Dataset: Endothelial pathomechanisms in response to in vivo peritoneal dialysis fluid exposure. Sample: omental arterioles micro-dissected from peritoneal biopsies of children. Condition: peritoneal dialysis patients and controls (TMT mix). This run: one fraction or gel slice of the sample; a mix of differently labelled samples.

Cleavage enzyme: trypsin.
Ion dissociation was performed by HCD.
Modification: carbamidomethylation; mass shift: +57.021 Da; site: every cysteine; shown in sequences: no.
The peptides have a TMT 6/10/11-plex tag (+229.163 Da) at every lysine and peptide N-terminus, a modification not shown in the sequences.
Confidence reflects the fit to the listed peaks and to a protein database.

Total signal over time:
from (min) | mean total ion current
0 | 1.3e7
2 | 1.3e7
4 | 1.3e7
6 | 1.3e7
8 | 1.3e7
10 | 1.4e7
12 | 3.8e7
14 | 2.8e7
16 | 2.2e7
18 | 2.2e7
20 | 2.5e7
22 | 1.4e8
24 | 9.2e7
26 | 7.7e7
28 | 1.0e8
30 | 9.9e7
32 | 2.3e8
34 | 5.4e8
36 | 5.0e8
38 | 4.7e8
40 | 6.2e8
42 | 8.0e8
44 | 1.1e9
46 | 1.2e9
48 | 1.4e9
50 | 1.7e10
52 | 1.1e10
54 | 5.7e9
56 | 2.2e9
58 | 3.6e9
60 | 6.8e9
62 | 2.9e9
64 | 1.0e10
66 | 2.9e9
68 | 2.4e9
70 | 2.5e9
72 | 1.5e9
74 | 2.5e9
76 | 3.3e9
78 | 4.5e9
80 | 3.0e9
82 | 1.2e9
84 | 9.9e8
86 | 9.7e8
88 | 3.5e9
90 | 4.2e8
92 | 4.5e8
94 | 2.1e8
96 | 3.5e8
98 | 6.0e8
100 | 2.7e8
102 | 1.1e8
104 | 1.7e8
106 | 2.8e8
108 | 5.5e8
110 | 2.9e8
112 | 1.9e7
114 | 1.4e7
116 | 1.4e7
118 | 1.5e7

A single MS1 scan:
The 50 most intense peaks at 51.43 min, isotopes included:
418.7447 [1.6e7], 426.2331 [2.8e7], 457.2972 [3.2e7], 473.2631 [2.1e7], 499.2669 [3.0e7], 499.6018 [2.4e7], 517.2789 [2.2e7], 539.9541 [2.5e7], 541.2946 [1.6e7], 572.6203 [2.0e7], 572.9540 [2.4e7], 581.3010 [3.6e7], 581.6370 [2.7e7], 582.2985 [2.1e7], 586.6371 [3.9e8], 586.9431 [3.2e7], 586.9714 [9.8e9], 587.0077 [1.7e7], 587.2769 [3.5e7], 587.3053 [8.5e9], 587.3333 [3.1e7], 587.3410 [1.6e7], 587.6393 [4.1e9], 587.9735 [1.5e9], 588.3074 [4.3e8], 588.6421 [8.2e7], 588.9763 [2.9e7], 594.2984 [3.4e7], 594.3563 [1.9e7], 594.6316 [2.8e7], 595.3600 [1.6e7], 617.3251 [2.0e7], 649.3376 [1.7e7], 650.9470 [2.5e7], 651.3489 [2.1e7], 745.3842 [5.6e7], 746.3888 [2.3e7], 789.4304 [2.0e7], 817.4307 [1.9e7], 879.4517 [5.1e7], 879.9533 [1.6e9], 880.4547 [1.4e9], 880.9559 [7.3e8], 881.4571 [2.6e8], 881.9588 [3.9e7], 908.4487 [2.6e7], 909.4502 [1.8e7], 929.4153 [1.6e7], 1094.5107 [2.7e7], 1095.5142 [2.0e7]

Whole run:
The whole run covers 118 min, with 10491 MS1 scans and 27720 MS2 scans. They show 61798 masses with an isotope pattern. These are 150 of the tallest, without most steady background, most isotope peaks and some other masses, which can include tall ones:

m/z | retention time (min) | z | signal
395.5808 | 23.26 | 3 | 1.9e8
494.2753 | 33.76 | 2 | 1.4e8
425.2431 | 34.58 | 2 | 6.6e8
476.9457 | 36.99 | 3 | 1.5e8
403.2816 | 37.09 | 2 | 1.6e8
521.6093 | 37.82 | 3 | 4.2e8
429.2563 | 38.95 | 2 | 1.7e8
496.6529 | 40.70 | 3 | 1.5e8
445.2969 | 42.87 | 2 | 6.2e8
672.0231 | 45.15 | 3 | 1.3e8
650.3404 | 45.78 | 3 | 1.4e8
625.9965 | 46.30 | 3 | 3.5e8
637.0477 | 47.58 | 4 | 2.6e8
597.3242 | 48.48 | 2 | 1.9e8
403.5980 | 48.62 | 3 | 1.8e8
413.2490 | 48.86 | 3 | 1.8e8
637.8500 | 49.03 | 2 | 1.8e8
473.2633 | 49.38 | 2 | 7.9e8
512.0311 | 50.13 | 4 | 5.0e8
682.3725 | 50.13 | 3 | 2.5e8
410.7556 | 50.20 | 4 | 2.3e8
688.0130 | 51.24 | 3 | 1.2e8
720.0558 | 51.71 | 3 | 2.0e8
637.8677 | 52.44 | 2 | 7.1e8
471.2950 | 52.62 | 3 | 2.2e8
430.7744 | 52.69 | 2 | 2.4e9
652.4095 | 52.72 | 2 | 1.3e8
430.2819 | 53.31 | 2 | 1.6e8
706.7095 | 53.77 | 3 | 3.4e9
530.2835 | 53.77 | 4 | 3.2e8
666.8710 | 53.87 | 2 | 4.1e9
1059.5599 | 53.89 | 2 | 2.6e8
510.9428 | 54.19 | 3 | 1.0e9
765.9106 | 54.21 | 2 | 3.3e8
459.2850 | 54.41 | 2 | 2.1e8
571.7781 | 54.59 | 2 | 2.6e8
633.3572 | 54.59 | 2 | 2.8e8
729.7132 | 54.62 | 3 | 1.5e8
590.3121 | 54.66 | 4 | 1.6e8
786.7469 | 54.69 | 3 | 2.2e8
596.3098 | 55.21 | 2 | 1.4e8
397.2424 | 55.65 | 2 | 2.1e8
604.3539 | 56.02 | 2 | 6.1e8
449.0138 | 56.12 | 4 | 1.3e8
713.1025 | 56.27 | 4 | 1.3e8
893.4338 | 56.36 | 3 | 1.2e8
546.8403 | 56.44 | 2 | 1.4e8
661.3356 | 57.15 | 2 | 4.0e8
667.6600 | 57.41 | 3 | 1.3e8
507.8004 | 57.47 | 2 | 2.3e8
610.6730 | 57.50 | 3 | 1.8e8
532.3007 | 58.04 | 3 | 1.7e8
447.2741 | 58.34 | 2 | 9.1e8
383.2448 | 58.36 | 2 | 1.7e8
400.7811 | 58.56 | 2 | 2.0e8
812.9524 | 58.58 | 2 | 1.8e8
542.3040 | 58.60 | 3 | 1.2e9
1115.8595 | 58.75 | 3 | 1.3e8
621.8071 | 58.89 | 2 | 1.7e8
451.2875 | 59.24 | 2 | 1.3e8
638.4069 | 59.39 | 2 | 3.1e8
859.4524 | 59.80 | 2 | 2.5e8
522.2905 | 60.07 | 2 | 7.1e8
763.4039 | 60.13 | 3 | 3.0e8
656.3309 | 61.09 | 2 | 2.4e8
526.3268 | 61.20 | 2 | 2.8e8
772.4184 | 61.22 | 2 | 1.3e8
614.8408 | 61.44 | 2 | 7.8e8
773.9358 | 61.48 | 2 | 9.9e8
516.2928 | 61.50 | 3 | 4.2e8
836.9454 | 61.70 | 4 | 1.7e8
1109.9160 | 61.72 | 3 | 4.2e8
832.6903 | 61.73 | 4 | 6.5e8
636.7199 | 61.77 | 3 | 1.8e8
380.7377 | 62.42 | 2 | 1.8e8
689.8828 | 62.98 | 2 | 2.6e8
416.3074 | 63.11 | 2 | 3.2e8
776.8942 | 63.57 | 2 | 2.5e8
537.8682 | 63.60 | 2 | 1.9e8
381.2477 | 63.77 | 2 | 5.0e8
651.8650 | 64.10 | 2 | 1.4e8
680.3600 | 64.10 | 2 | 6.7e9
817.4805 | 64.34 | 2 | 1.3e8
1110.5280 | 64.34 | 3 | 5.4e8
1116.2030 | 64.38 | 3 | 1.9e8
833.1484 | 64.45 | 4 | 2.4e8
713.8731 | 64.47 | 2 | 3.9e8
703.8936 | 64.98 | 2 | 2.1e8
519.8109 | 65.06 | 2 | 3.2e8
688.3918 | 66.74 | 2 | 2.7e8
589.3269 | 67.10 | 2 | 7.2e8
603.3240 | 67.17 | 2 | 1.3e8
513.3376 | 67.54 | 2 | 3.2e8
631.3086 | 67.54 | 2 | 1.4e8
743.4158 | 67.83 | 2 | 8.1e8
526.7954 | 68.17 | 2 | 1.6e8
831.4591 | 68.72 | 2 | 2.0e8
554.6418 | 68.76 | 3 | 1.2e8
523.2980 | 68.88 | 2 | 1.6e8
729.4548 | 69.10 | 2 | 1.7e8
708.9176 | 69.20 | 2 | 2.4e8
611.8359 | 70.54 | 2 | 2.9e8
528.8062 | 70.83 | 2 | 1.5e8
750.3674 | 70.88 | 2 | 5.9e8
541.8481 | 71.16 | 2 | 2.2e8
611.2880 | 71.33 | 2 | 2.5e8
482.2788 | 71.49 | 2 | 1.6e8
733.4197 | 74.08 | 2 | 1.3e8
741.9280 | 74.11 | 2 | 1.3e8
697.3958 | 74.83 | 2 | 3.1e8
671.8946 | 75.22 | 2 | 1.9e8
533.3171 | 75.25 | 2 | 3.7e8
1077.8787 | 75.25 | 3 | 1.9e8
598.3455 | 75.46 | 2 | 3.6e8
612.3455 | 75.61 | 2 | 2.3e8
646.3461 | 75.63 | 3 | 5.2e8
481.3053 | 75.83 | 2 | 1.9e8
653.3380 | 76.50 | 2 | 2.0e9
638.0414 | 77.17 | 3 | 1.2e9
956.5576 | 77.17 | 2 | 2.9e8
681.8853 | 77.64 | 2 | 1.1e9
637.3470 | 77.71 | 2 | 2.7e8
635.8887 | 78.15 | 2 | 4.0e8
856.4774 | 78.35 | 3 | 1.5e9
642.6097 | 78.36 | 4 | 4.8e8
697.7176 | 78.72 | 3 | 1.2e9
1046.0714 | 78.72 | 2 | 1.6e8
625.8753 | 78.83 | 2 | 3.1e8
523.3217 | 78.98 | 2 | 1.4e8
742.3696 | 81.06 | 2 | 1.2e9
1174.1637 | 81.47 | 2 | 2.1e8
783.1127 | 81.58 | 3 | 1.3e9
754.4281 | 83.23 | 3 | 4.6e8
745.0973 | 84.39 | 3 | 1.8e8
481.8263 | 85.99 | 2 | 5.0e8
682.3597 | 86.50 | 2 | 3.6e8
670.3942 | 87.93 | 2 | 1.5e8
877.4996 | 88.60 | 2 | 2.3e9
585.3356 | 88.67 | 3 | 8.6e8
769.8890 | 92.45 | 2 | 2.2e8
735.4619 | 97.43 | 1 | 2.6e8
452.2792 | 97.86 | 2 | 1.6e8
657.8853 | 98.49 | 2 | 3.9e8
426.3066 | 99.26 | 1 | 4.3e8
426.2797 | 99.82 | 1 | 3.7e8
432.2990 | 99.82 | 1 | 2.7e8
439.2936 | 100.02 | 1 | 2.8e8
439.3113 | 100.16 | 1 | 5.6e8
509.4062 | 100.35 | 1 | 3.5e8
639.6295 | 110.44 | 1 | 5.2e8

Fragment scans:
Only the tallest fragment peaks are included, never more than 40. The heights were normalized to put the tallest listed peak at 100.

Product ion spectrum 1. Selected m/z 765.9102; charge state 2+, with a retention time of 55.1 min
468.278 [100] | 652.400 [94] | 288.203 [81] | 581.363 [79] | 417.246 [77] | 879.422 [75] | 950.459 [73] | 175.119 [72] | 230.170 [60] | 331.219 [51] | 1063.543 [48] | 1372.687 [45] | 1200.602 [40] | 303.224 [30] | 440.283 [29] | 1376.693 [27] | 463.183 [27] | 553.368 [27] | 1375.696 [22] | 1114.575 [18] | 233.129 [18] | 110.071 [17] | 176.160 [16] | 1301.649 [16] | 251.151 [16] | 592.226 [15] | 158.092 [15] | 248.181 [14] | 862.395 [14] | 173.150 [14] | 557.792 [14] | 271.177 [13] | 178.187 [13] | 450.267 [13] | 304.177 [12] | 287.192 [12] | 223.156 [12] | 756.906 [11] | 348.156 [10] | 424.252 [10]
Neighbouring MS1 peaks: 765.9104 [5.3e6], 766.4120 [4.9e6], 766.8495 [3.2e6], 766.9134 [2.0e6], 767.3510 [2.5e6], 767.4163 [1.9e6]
Ion assignments:
ion	m/z
imm H	110.071
y1-NH3+	158.092
y1+	175.119
internal HL-CO	223.156
tag ion	230.170
internal HL	251.151
y2-NH3+	271.177
y2+	288.203
a1+	303.224
b1+	331.219
internal PYS	348.156
y3+	417.246
a2+	440.283
b2-H2O+	450.267
internal PYSD	463.183
b2+	468.278
a3+	553.368
b8++	557.792
b3+	581.363
internal PYSDE	592.226
b4+	652.400
prec-H2O++	756.906
y7-NH3+	862.395
y7+	879.422
y8+	950.459
y9+	1063.543
b8+	1114.575
y10+	1200.602
Leading candidate: THLAPYSDELR
Assignment confidence: high, 99%
Other possibilities: nothing close
Protein: Apolipoprotein A-I (APOA1, P02647)

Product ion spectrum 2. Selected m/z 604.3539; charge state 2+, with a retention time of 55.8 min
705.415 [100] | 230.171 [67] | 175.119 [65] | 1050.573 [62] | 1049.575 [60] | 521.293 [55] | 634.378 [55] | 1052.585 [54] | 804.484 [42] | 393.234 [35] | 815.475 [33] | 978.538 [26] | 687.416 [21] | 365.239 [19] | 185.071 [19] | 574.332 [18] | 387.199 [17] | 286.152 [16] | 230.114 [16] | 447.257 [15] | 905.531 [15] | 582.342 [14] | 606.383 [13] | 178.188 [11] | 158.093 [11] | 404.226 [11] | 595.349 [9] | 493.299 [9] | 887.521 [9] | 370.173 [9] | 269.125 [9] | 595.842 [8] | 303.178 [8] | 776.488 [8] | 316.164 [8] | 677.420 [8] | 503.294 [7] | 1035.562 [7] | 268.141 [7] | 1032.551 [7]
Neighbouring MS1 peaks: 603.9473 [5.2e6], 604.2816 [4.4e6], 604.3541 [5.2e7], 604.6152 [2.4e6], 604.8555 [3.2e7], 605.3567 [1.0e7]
Ion assignments:
ion	m/z
y1-NH3+	158.093
y1+	175.119
internal TQ	230.114
tag ion	230.171
y2-NH3+	286.152
y2+	303.178
a1+	365.239
y3-NH3+	387.199
b1+	393.234
y3+	404.226
a2+	493.299
y4+	503.294
b2+	521.293
y5+	574.332
prec-H2O++	595.349
prec-NH3++	595.842
a3+	606.383
b3+	634.378
a4+	677.420
y6+	687.416
b4+	705.415
a5+	776.488
b5+	804.484
y7+	815.475
b6-H2O+	887.521
b6+	905.531
Leading candidate: YQLAVTQR
Assignment confidence: high, 99%
Other possibilities: nothing close
Protein: Amine oxidase [copper-containing] 3 (AOC3, Q16853)

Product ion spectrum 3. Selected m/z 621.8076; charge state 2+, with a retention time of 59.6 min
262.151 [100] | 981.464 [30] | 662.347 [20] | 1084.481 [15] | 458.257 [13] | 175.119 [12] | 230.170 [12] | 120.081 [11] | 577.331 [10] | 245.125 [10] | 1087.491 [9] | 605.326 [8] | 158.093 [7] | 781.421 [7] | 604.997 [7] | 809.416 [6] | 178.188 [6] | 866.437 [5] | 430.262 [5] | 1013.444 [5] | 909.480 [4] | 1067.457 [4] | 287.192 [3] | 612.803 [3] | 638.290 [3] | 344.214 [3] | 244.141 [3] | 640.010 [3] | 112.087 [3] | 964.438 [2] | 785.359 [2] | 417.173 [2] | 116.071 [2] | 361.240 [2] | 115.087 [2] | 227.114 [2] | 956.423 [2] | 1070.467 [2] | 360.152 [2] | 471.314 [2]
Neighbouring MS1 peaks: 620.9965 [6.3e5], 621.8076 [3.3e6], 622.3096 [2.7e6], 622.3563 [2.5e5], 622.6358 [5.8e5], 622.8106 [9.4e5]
Ion assignments:
ion	m/z
imm R-NH3	112.087
imm F	120.081
y1-NH3+	158.093
y1+	175.119
tag ion	230.170
y2-H2O+	244.141
y2-NH3+	245.125
y2+	262.151
b1+	287.192
b2+	344.214
y3-NH3+	360.152
y4-NH3+	417.173
a3+	430.262
b3+	458.257
a4+	577.331
b4+	605.326
prec-H2O++	612.803
y6+	638.290
b5+	662.347
a6+	781.421
y7+	785.359
b6+	809.416
b7+	866.437
y9+	956.423
b8-NH3+	964.438
b8+	981.464
Leading candidate: GGNFGFGDSR
Assignment confidence: high, 99%
Other possibilities: nothing close
Protein: Heterogeneous nuclear ribonucleoproteins A2/B1 (HNRNPA2B1, P22626)

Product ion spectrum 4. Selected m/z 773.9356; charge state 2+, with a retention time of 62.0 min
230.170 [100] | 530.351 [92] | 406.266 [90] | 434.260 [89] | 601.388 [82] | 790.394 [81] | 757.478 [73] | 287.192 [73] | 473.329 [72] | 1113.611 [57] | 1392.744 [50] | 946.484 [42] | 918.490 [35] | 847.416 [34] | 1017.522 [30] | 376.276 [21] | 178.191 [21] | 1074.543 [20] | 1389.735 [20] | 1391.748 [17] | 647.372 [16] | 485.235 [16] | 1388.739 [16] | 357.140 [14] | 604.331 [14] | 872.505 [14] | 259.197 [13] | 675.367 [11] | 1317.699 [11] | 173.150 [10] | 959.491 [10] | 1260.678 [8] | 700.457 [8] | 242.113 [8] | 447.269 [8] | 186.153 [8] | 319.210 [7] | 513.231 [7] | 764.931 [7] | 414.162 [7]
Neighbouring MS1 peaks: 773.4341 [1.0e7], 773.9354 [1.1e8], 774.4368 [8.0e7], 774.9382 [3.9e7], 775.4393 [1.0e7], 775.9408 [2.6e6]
Ion assignments:
ion	m/z
tag ion	230.170
internal P(+15.99)GA	242.113
a1+	259.197
b1+	287.192
internal P(+15.99)GAD	357.140
y1+	376.276
a2+	406.266
internal P(+15.99)GADG	414.162
b2+	434.260
y2+	473.329
internal P(+15.99)GADGV	513.231
y3+	530.351
y4+	601.388
b4+	604.331
a5+	647.372
b5+	675.367
y5+	700.457
y6+	757.478
prec-H2O++	764.931
b6+	790.394
b7+	847.416
y7+	872.505
a8+	918.490
b8+	946.484
b9+	1017.522
b10+	1074.543
y10+	1113.611
y11+	1260.678
Leading candidate: GFP(+15.99)GADGVAGPK
Assignment confidence: medium, 75%
Other possibilities: nothing close
Protein: Collagen alpha-1(I) chain (COL1A1, P02452), if the peptide is right

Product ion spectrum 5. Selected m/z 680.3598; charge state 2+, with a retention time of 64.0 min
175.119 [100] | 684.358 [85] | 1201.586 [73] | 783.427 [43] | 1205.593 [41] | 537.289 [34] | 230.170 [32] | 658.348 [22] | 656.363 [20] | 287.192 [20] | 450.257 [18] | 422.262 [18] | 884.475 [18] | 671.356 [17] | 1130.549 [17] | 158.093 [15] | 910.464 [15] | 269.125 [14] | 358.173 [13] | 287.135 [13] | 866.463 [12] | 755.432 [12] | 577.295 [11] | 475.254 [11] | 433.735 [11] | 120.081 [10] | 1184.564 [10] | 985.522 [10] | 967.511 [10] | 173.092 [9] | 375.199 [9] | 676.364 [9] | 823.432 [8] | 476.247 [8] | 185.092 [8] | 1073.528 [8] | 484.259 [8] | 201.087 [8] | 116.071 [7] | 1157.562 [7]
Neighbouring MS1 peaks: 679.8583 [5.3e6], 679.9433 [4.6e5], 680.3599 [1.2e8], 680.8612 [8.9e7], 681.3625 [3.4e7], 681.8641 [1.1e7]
Ion assignments:
ion	m/z
imm F	120.081
y1-NH3+	158.093
internal TA	173.092
y1+	175.119
internal AE	201.087
tag ion	230.170
y2-NH3+	287.135
b1+	287.192
y3-NH3+	358.173
y3+	375.199
a2+	422.262
b2+	450.257
y4+	476.247
b3+	537.289
y5+	577.295
a4+	656.363
y6-H2O+	658.348
prec-H2O++	671.356
y6+	676.364
b4+	684.358
a5+	755.432
b5+	783.427
y7+	823.432
b6-H2O+	866.463
b6+	884.475
y8+	910.464
b7-H2O+	967.511
b7+	985.522
y9+	1073.528
Leading candidate: GYSFVTTAER
Assignment confidence: high, 99%
Other possibilities: nothing close
Protein: Actin, aortic smooth muscle (ACTA2, P62736) (or a close relative)

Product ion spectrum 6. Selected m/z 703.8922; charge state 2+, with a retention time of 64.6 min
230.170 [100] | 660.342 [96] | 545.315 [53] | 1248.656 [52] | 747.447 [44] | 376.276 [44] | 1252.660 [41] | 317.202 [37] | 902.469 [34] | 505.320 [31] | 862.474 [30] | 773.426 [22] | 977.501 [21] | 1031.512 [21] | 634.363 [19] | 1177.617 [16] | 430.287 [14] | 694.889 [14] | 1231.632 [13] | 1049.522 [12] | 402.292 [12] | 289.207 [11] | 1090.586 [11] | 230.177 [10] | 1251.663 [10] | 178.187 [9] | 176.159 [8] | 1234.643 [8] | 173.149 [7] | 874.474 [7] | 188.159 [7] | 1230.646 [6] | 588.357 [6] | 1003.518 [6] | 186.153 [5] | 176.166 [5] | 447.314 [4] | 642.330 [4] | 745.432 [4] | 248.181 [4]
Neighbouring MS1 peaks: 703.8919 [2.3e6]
Ion assignments:
ion	m/z
tag ion	230.170
a1+	289.207
b1+	317.202
y1+	376.276
a2+	402.292
b2+	430.287
y2+	505.320
b3+	545.315
y3+	634.363
b4-H2O+	642.330
b4+	660.342
prec-H2O++	694.889
a5+	745.432
y4+	747.447
b5+	773.426
y5+	862.474
a6+	874.474
b6+	902.469
y6+	977.501
a7+	1003.518
b7+	1031.512
y7+	1090.586
Leading candidate: SIDDLEEK
Assignment confidence: high, 99%
Other possibilities: nothing close
Protein: Isoform 3 of Tropomyosin alpha-1 chain (TPM1, P09493-3) (or a close relative)

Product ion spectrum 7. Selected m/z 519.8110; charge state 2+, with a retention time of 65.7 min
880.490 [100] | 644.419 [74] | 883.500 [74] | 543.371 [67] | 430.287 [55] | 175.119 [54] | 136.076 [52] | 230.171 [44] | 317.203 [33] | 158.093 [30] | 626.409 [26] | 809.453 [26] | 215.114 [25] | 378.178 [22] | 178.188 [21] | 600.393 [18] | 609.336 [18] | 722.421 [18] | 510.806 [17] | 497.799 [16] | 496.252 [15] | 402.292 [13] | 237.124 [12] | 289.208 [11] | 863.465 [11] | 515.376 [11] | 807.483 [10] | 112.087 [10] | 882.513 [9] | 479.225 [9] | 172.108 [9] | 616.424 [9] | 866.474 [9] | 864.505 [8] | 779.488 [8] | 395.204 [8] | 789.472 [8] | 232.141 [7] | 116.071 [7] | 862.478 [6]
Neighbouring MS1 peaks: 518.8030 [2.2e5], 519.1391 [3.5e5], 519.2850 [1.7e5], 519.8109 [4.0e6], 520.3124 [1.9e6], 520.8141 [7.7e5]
Ion assignments:
ion	m/z
imm R-NH3	112.087
imm Y	136.076
y1-NH3+	158.093
y1+	175.119
y2-NH3+	215.114
tag ion	230.171
y2+	232.141
a1+	289.208
b1+	317.203
y3-NH3+	378.178
y3+	395.204
a2+	402.292
b2+	430.287
y4-NH3+	479.225
y4+	496.252
prec-H2O++	510.806
a3+	515.376
b3+	543.371
y5+	609.336
a4+	616.424
b4-H2O+	626.409
b4+	644.419
y6+	722.421
a5+	779.488
b5-H2O+	789.472
b5+	807.483
b6+	864.505
Leading candidate: SLLTYGR
Assignment confidence: high, 99%
Other possibilities: nothing close
Protein: Cytochrome b-c1 complex subunit 1, mitochondrial (UQCRC1, P31930)

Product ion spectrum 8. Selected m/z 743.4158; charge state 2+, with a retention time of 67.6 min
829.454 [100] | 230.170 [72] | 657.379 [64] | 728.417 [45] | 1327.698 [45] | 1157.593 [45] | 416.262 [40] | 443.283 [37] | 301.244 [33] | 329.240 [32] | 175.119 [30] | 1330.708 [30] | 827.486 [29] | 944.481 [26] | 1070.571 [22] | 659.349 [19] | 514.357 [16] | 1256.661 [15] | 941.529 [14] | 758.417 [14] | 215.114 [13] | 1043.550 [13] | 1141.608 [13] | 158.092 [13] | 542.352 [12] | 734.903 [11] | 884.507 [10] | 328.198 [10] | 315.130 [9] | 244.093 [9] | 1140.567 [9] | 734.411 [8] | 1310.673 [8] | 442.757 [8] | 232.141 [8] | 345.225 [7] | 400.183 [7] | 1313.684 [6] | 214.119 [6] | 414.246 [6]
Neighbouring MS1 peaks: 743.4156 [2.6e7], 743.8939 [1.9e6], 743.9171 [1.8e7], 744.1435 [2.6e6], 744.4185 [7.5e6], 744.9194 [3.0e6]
Ion assignments:
ion	m/z
y1-NH3+	158.092
y1+	175.119
internal NV	214.119
y2-NH3+	215.114
tag ion	230.170
y2+	232.141
internal GGE	244.093
a1+	301.244
internal GGEA	315.130
y3-NH3+	328.198
b1+	329.240
y3+	345.225
internal NVDA	400.183
y4+	416.262
b2+	443.283
a3+	514.357
b3+	542.352
b4+	657.379
y7+	659.349
b5+	728.417
prec-H2O++	734.411
prec-NH3++	734.903
y8+	758.417
b6+	827.486
y9+	829.454
b7+	884.507
b8+	941.529
y10+	944.481
y11+	1043.550
b9+	1070.571
y12-NH3+	1140.567
b10+	1141.608
y12+	1157.593
Leading candidate: VNVDAVGGEALGR
Assignment confidence: high, 99%
Other possibilities: nothing close
Protein: Hemoglobin subunit delta (HBD, P02042) (or a close relative)

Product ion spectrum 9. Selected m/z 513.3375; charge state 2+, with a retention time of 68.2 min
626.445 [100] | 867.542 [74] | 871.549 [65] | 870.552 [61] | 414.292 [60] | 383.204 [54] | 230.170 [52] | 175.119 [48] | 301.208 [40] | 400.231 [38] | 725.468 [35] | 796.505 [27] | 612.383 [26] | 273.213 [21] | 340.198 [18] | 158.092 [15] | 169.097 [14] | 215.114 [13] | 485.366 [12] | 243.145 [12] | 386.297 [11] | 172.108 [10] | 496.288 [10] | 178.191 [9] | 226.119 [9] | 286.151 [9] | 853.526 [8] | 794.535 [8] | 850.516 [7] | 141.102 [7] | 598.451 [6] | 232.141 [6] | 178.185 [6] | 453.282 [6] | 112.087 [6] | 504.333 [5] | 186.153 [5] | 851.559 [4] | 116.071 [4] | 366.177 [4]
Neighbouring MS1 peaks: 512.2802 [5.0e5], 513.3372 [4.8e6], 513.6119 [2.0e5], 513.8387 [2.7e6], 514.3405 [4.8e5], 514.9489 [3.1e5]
Ion assignments:
ion	m/z
imm R-NH3	112.087
internal PA-CO	141.102
y1-NH3+	158.092
internal PA	169.097
y1+	175.119
y2-NH3+	215.114
internal PAG	226.119
tag ion	230.170
y2+	232.141
a1+	273.213
y3-NH3+	286.151
b1+	301.208
y4-NH3+	383.204
a2+	386.297
y4+	400.231
b2+	414.292
a3+	485.366
y5-NH3+	496.288
prec-H2O++	504.333
a4+	598.451
y6+	612.383
b4+	626.445
y7+	725.468
b6+	794.535
b7+	851.559
Leading candidate: ALVLPAGR
Assignment confidence: fairly high, 95%
Other possibilities: nothing close
Protein: Collagen alpha-3(VI) chain (COL6A3, P12111)

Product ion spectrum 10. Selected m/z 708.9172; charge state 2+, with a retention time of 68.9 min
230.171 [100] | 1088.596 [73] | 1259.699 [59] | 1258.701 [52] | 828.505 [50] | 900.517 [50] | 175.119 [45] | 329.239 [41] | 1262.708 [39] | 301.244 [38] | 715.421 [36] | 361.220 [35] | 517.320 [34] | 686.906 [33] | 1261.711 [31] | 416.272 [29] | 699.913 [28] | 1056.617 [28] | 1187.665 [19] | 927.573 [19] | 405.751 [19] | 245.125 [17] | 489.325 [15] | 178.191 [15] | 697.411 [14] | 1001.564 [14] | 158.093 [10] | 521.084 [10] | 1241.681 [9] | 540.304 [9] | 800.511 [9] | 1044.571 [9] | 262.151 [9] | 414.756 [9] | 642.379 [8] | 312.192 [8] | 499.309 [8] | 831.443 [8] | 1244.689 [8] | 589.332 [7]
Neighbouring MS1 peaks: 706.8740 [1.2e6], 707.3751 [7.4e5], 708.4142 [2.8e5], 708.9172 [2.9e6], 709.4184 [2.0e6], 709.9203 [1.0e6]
Ion assignments:
ion	m/z
y1-NH3+	158.093
y1+	175.119
tag ion	230.171
y2-NH3+	245.125
y2+	262.151
a1+	301.244
internal PTL	312.192
b1+	329.239
y3+	361.220
b2+	416.272
a3+	489.325
b3-H2O+	499.309
b3+	517.320
internal PTLVE	540.304
y5+	589.332
b5-H2O+	697.411
prec-H2O++	699.913
b5+	715.421
a6+	800.511
b6+	828.505
y8+	900.517
b7+	927.573
y9+	1001.564
b8+	1056.617
y10+	1088.596
Leading candidate: VSTPTLVEVSR
Assignment confidence: high, 99%
Other possibilities: nothing close
Protein: Albumin (ALB, P02768)

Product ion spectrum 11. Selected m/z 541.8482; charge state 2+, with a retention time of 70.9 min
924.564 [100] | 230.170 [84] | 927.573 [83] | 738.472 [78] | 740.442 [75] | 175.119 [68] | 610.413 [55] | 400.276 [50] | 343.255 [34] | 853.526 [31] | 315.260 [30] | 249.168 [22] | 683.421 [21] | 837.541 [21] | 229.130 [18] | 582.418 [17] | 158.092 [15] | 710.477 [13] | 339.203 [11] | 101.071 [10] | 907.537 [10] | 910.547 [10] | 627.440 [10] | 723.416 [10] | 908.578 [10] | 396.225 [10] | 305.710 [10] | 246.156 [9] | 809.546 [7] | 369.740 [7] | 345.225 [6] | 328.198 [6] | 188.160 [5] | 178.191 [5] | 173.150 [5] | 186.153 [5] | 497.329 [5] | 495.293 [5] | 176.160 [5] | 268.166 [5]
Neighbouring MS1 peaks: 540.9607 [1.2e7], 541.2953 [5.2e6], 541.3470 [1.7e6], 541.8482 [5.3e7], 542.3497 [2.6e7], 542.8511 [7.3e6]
Ion assignments:
ion	m/z
imm Q	101.071
y1-NH3+	158.092
y1+	175.119
y2-NH3+	229.130
tag ion	230.170
y2+	246.156
internal GPL	268.166
a1+	315.260
y3-NH3+	328.198
internal PLQ	339.203
b1+	343.255
y3+	345.225
internal GPLQ	396.225
b2+	400.276
b3+	497.329
a4+	582.418
b4+	610.413
y6+	683.421
a5+	710.477
y7-NH3+	723.416
b5+	738.472
y7+	740.442
a6+	809.546
b6+	837.541
b7+	908.578
Leading candidate: LGPLQVAR
Assignment confidence: high, 99%
Other possibilities: nothing close
Protein: Electron transfer flavoprotein subunit beta (ETFB, P38117)

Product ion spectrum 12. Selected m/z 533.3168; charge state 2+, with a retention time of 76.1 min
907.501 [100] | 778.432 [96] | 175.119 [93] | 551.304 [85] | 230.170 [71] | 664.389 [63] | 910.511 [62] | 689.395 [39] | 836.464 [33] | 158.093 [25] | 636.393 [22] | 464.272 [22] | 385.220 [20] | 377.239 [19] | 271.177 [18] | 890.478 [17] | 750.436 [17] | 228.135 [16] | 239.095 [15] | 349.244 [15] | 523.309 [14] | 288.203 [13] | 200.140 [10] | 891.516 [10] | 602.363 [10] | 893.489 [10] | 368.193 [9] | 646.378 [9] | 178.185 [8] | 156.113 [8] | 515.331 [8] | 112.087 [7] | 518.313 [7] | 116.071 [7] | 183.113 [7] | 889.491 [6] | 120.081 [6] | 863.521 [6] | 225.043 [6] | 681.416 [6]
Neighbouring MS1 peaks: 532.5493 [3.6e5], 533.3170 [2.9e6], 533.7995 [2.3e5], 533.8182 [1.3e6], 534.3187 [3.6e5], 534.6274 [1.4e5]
Ion assignments:
ion	m/z
imm R-NH3	112.087
imm F	120.081
y1-NH3+	158.093
y1+	175.119
internal LN-CO	200.140
internal LN	228.135
tag ion	230.170
y2-NH3+	271.177
y2+	288.203
a1+	349.244
b1+	377.239
y3-NH3+	385.220
b2+	464.272
y4+	515.331
a3+	523.309
b3+	551.304
y5+	602.363
a4+	636.393
b4-H2O+	646.378
b4+	664.389
y6+	689.395
a5+	750.436
b5+	778.432
a6+	863.521
b6+	891.516
Leading candidate: FSSLNLR
Assignment confidence: high, 99%
Other possibilities: nothing close
Protein: Vimentin (VIM, P08670)

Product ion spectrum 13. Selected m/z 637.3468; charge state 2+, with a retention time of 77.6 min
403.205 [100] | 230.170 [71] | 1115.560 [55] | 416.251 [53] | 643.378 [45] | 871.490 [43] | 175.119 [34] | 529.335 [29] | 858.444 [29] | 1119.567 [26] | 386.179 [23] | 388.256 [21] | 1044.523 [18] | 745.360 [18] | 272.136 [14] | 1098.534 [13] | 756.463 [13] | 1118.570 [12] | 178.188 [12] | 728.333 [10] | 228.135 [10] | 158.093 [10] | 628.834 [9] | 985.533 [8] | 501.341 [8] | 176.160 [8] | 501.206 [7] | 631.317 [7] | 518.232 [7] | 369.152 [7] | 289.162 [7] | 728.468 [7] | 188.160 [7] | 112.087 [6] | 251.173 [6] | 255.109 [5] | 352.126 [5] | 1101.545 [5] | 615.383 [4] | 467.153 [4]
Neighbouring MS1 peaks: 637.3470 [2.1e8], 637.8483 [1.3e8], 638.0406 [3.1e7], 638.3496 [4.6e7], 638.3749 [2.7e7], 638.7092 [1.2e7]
Ion assignments:
ion	m/z
imm R-NH3	112.087
y1-NH3+	158.093
y1+	175.119
internal IN	228.135
tag ion	230.170
y2-NH3+	272.136
y2+	289.162
y3-NH3+	386.179
a1+	388.256
y3+	403.205
b1+	416.251
y4-NH3+	501.206
a2+	501.341
y4+	518.232
b2+	529.335
a3+	615.383
prec-NH3++	628.834
y5+	631.317
b3+	643.378
y6-NH3+	728.333
a4+	728.468
y6+	745.360
b4+	756.463
y7+	858.444
b5+	871.490
b6+	985.533
Leading candidate: WINLDNNR
Assignment confidence: high, 99%
Other possibilities: nothing close
Protein: Prolargin (PRELP, P51888)

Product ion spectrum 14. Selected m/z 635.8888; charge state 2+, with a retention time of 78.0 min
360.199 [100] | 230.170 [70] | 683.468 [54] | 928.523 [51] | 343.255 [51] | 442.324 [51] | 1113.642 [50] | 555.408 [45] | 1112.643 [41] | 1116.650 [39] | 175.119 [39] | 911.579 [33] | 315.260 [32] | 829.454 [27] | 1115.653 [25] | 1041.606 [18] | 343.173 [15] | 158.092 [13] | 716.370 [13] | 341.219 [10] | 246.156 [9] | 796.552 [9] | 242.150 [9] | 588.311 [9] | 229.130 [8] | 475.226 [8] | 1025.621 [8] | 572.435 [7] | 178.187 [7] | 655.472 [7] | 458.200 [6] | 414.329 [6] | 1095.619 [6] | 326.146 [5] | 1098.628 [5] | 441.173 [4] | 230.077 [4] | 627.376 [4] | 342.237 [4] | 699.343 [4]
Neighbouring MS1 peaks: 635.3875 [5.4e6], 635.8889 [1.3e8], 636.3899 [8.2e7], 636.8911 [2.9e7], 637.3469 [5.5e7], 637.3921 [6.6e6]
Ion assignments:
ion	m/z
y1-NH3+	158.092
y1+	175.119
y2-NH3+	229.130
internal DN	230.077
tag ion	230.170
internal LQ	242.150
y2+	246.156
a1+	315.260
internal VLQ	341.219
y3-NH3+	343.173
b1+	343.255
y3+	360.199
a2+	414.329
b2+	442.324
y4-NH3+	458.200
y4+	475.226
b3+	555.408
y5+	588.311
prec-NH3++	627.376
a4+	655.472
b4+	683.468
y6-NH3+	699.343
y6+	716.370
b5+	796.552
y7+	829.454
b6+	911.579
y8+	928.523
b7+	1025.621
Leading candidate: IVLQIDNAR
Assignment confidence: high, 99%
Other possibilities: nothing close
Protein: Keratin, type I cytoskeletal 19 (KRT19, P08727) (or a close relative)

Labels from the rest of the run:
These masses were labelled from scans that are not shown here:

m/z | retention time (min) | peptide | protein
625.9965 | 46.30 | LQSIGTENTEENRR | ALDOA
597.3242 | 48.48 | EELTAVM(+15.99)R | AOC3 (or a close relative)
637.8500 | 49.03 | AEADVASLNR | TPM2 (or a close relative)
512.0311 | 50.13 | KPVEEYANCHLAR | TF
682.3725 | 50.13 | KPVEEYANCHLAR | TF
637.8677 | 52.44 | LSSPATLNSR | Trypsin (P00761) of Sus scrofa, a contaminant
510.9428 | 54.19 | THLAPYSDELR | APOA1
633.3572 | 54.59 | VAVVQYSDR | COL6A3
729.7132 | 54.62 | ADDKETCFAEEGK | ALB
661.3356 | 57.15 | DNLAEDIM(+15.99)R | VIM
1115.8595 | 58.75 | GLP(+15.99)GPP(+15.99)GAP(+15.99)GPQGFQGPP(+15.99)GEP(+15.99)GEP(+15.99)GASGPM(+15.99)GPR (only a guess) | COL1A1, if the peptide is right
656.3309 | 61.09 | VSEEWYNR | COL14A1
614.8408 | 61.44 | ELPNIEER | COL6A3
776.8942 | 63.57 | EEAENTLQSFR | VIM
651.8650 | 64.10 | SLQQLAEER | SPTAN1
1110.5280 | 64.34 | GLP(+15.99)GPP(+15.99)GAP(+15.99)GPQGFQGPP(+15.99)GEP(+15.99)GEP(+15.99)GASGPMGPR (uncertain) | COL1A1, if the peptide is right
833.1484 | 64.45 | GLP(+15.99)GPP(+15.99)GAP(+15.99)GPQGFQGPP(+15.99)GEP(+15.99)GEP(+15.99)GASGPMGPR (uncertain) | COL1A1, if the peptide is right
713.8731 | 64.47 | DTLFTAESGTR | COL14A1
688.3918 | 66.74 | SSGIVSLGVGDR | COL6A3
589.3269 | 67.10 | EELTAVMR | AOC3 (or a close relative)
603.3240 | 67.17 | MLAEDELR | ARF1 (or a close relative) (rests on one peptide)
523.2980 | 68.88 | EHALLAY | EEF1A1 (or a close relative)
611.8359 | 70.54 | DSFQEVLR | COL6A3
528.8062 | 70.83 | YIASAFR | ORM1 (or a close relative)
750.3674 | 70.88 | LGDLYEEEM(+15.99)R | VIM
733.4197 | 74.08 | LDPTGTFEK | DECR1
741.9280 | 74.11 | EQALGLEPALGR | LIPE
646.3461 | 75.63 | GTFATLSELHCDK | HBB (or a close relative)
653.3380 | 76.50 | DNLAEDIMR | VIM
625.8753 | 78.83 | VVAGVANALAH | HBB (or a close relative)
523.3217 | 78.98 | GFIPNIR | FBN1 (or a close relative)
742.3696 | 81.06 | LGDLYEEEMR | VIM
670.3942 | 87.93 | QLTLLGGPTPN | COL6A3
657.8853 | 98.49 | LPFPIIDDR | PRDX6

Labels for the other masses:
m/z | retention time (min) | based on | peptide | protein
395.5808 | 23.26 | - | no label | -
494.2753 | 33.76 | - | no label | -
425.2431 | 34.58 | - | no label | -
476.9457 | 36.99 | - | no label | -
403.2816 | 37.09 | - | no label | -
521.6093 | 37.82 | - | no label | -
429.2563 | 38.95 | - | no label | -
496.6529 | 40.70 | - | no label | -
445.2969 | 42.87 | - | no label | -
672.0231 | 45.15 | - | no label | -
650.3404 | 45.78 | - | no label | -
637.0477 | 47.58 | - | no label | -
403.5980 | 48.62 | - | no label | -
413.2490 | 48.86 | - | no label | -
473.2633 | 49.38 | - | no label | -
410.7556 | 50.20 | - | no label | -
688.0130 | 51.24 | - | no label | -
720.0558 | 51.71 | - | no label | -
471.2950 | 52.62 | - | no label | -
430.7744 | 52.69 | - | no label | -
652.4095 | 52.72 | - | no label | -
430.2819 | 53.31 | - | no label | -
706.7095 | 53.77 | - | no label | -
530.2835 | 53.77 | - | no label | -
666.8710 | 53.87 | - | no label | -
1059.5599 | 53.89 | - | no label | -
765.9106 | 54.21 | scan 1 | THLAPYSDELR | APOA1
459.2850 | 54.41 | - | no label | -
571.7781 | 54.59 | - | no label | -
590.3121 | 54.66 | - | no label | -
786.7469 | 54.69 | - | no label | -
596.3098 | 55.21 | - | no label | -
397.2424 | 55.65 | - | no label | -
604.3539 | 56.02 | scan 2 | YQLAVTQR | AOC3
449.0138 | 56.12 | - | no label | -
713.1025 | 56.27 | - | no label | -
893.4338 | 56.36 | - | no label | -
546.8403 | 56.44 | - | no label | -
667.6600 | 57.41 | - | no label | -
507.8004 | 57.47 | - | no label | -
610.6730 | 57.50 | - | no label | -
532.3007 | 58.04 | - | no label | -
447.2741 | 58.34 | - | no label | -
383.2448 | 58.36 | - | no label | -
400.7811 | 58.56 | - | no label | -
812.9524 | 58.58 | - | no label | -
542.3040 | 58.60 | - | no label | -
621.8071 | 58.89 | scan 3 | GGNFGFGDSR | HNRNPA2B1
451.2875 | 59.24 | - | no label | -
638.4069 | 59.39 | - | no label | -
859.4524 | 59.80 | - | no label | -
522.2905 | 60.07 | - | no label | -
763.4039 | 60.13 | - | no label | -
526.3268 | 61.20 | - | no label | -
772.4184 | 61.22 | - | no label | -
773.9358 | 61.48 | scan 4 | GFP(+15.99)GADGVAGPK (uncertain) | COL1A1, if the peptide is right
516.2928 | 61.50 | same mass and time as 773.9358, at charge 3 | GFP(+15.99)GADGVAGPK (uncertain) | COL1A1, if the peptide is right
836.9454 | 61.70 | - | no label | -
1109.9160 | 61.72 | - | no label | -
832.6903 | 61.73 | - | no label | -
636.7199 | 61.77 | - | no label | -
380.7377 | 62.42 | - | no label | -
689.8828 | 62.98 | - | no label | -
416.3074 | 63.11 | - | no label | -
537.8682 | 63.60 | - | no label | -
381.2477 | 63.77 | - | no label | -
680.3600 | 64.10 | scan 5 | GYSFVTTAER | ACTA2 (or a close relative)
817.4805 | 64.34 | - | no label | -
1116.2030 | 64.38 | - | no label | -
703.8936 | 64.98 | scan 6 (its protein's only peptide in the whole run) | SIDDLEEK | TPM1 (or a close relative) (rests on one peptide)
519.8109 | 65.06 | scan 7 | SLLTYGR | UQCRC1
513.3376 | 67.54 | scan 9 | ALVLPAGR | COL6A3
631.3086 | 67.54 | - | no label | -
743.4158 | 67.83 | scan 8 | VNVDAVGGEALGR | HBD (or a close relative)
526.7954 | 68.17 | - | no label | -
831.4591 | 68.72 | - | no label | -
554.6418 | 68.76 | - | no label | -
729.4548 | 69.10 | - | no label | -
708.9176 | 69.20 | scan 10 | VSTPTLVEVSR | ALB
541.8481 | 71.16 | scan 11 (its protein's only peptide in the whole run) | LGPLQVAR | ETFB (rests on one peptide)
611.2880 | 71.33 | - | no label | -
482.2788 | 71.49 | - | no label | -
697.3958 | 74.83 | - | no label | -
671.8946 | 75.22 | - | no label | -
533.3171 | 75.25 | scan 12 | FSSLNLR | VIM
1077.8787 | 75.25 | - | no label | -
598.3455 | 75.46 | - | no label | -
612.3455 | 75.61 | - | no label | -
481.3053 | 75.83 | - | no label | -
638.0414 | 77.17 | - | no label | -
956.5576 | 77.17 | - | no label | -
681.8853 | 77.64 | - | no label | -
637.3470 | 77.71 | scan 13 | WINLDNNR | PRELP
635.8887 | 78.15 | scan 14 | IVLQIDNAR | KRT19 (or a close relative)
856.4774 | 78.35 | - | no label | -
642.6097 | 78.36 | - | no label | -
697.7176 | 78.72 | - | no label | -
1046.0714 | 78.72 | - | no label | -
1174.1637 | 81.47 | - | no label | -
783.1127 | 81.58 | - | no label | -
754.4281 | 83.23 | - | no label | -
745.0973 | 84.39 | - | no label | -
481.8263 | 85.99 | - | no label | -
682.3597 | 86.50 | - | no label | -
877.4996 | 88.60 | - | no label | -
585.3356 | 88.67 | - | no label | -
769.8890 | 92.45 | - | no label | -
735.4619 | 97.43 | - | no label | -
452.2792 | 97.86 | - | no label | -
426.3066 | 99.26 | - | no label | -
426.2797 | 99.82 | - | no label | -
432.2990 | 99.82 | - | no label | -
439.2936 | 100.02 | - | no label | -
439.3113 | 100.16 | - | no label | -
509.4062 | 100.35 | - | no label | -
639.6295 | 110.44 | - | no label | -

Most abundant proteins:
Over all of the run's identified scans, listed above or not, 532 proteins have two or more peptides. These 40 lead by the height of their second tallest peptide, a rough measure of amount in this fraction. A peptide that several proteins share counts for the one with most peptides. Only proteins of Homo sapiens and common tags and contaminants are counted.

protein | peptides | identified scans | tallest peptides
Vimentin (VIM, P08670) | 21 | 97 | 2.0e9 1.7e9 1.2e9
Amine oxidase [copper-containing] 3 (AOC3, Q16853) | 12 | 23 | 7.2e8 6.1e8 6.6e7
Collagen alpha-1(I) chain (COL1A1, P02452) | 13 | 46 | 9.9e8 5.4e8 5.9e7
Collagen alpha-3(VI) chain (COL6A3, P12111) | 23 | 32 | 7.8e8 3.2e8 2.9e8
Hemoglobin subunit beta (HBB, P68871) | 6 | 12 | 5.2e8 3.1e8 1.6e7
Serotransferrin (TF, P02787) | 7 | 11 | 5.0e8 2.5e8 5.7e6
Albumin (ALB, P02768) | 28 | 69 | 4.1e9 2.4e8 1.5e8
Collagen alpha-1(XIV) chain (COL14A1, Q05707) | 9 | 18 | 3.9e8 2.4e8 1.2e7
Isoform 2 of Tropomyosin beta chain (TPM2, P07951-2) (or a close relative) | 7 | 11 | 1.8e8 1.1e8 2.5e7
Actin, aortic smooth muscle (ACTA2, P62736) (or a close relative) | 7 | 44 | 6.7e9 8.9e7 1.6e7
Actin, cytoplasmic 2 (ACTG1, P63261) (or a close relative) | 6 | 55 | 9.2e8 7.4e7 4.0e7
Fatty acid synthase (FASN, P49327) | 12 | 20 | 8.3e7 6.5e7 3.9e7
Fibrinogen alpha chain (FGA, P02671) | 8 | 15 | 6.6e7 6.0e7 1.9e7
Elongation factor 1-alpha 1 (EEF1A1, P68104) (or a close relative) | 5 | 8 | 1.6e8 5.9e7 2.5e7
Fructose-bisphosphate aldolase A (ALDOA, P04075) | 4 | 8 | 3.5e8 5.9e7 2.7e6
Succinate--CoA ligase [ADP-forming] subunit beta, mitochondrial (SUCLA2, Q9P2R7) | 3 | 5 | 1.0e8 5.4e7 2.6e6
Peroxiredoxin-6 (PRDX6, P30041) | 4 | 4 | 3.9e8 5.4e7 2.2e6
Tubulin beta-4B chain (TUBB4B, P68371) (or a close relative) | 10 | 15 | 1.1e8 4.9e7 8.3e6
Annexin A2 (ANXA2, P07355) | 8 | 13 | 7.9e7 4.5e7 1.9e7
Myosin light polypeptide 6 (MYL6, P60660) | 3 | 7 | 9.4e7 4.4e7 1.1e6
Prelamin-A/C (LMNA, P02545) | 3 | 5 | 6.0e7 4.1e7 3.5e7
Laminin subunit alpha-5 (LAMA5, O15230) | 11 | 14 | 3.9e7 3.9e7 1.2e7
Calpain-1 catalytic subunit (CAPN1, P07384) | 4 | 5 | 7.0e7 3.8e7 3.1e6
Heterogeneous nuclear ribonucleoproteins C1/C2 (HNRNPC, P07910) | 3 | 5 | 4.2e7 3.8e7 8.6e6
Alpha-2-macroglobulin (A2M, P01023) | 11 | 16 | 7.8e7 3.3e7 9.1e6
Keratin, type I cytoskeletal 19 (KRT19, P08727) | 7 | 15 | 4.0e8 3.2e7 2.7e7
Hormone-sensitive lipase (LIPE, Q05469) | 8 | 10 | 1.3e8 3.1e7 1.9e7
Collagen alpha-2(IV) chain (COL4A2, P08572) | 10 | 15 | 3.5e7 3.0e7 2.6e7
Trifunctional enzyme subunit alpha, mitochondrial (HADHA, P40939) | 5 | 8 | 4.1e7 2.9e7 2.1e7
Complement C3 (C3, P01024) | 21 | 30 | 6.2e7 2.8e7 2.0e7
Cytochrome b-c1 complex subunit 1, mitochondrial (UQCRC1, P31930) | 3 | 5 | 3.2e8 2.7e7 4.2e6
Lumican (LUM, P51884) | 7 | 25 | 9.8e7 2.6e7 1.0e7
Keratin, type II cytoskeletal 1 (KRT1, P04264), a common contaminant | 5 | 8 | 6.3e7 2.6e7 7.5e6
Antithrombin-III (SERPINC1, P01008) | 5 | 7 | 3.9e7 2.6e7 2.1e7
Spectrin beta chain, non-erythrocytic 1 (SPTBN1, Q01082) | 10 | 13 | 7.3e7 2.5e7 1.5e7
Myosin-9 (MYH9, P35579) | 9 | 14 | 5.7e7 2.4e7 8.6e6
Endoplasmin (HSP90B1, P14625) | 4 | 5 | 3.5e7 2.4e7 4.2e6
Basement membrane-specific heparan sulfate proteoglycan core protein (HSPG2, P98160) | 13 | 22 | 9.2e7 2.2e7 1.9e7
Collagen alpha-2(VI) chain (COL6A2, P12110) | 8 | 11 | 2.5e7 2.2e7 1.2e7
Short-chain specific acyl-CoA dehydrogenase, mitochondrial (ACADS, P16219) | 4 | 8 | 7.8e7 2.2e7 1.0e6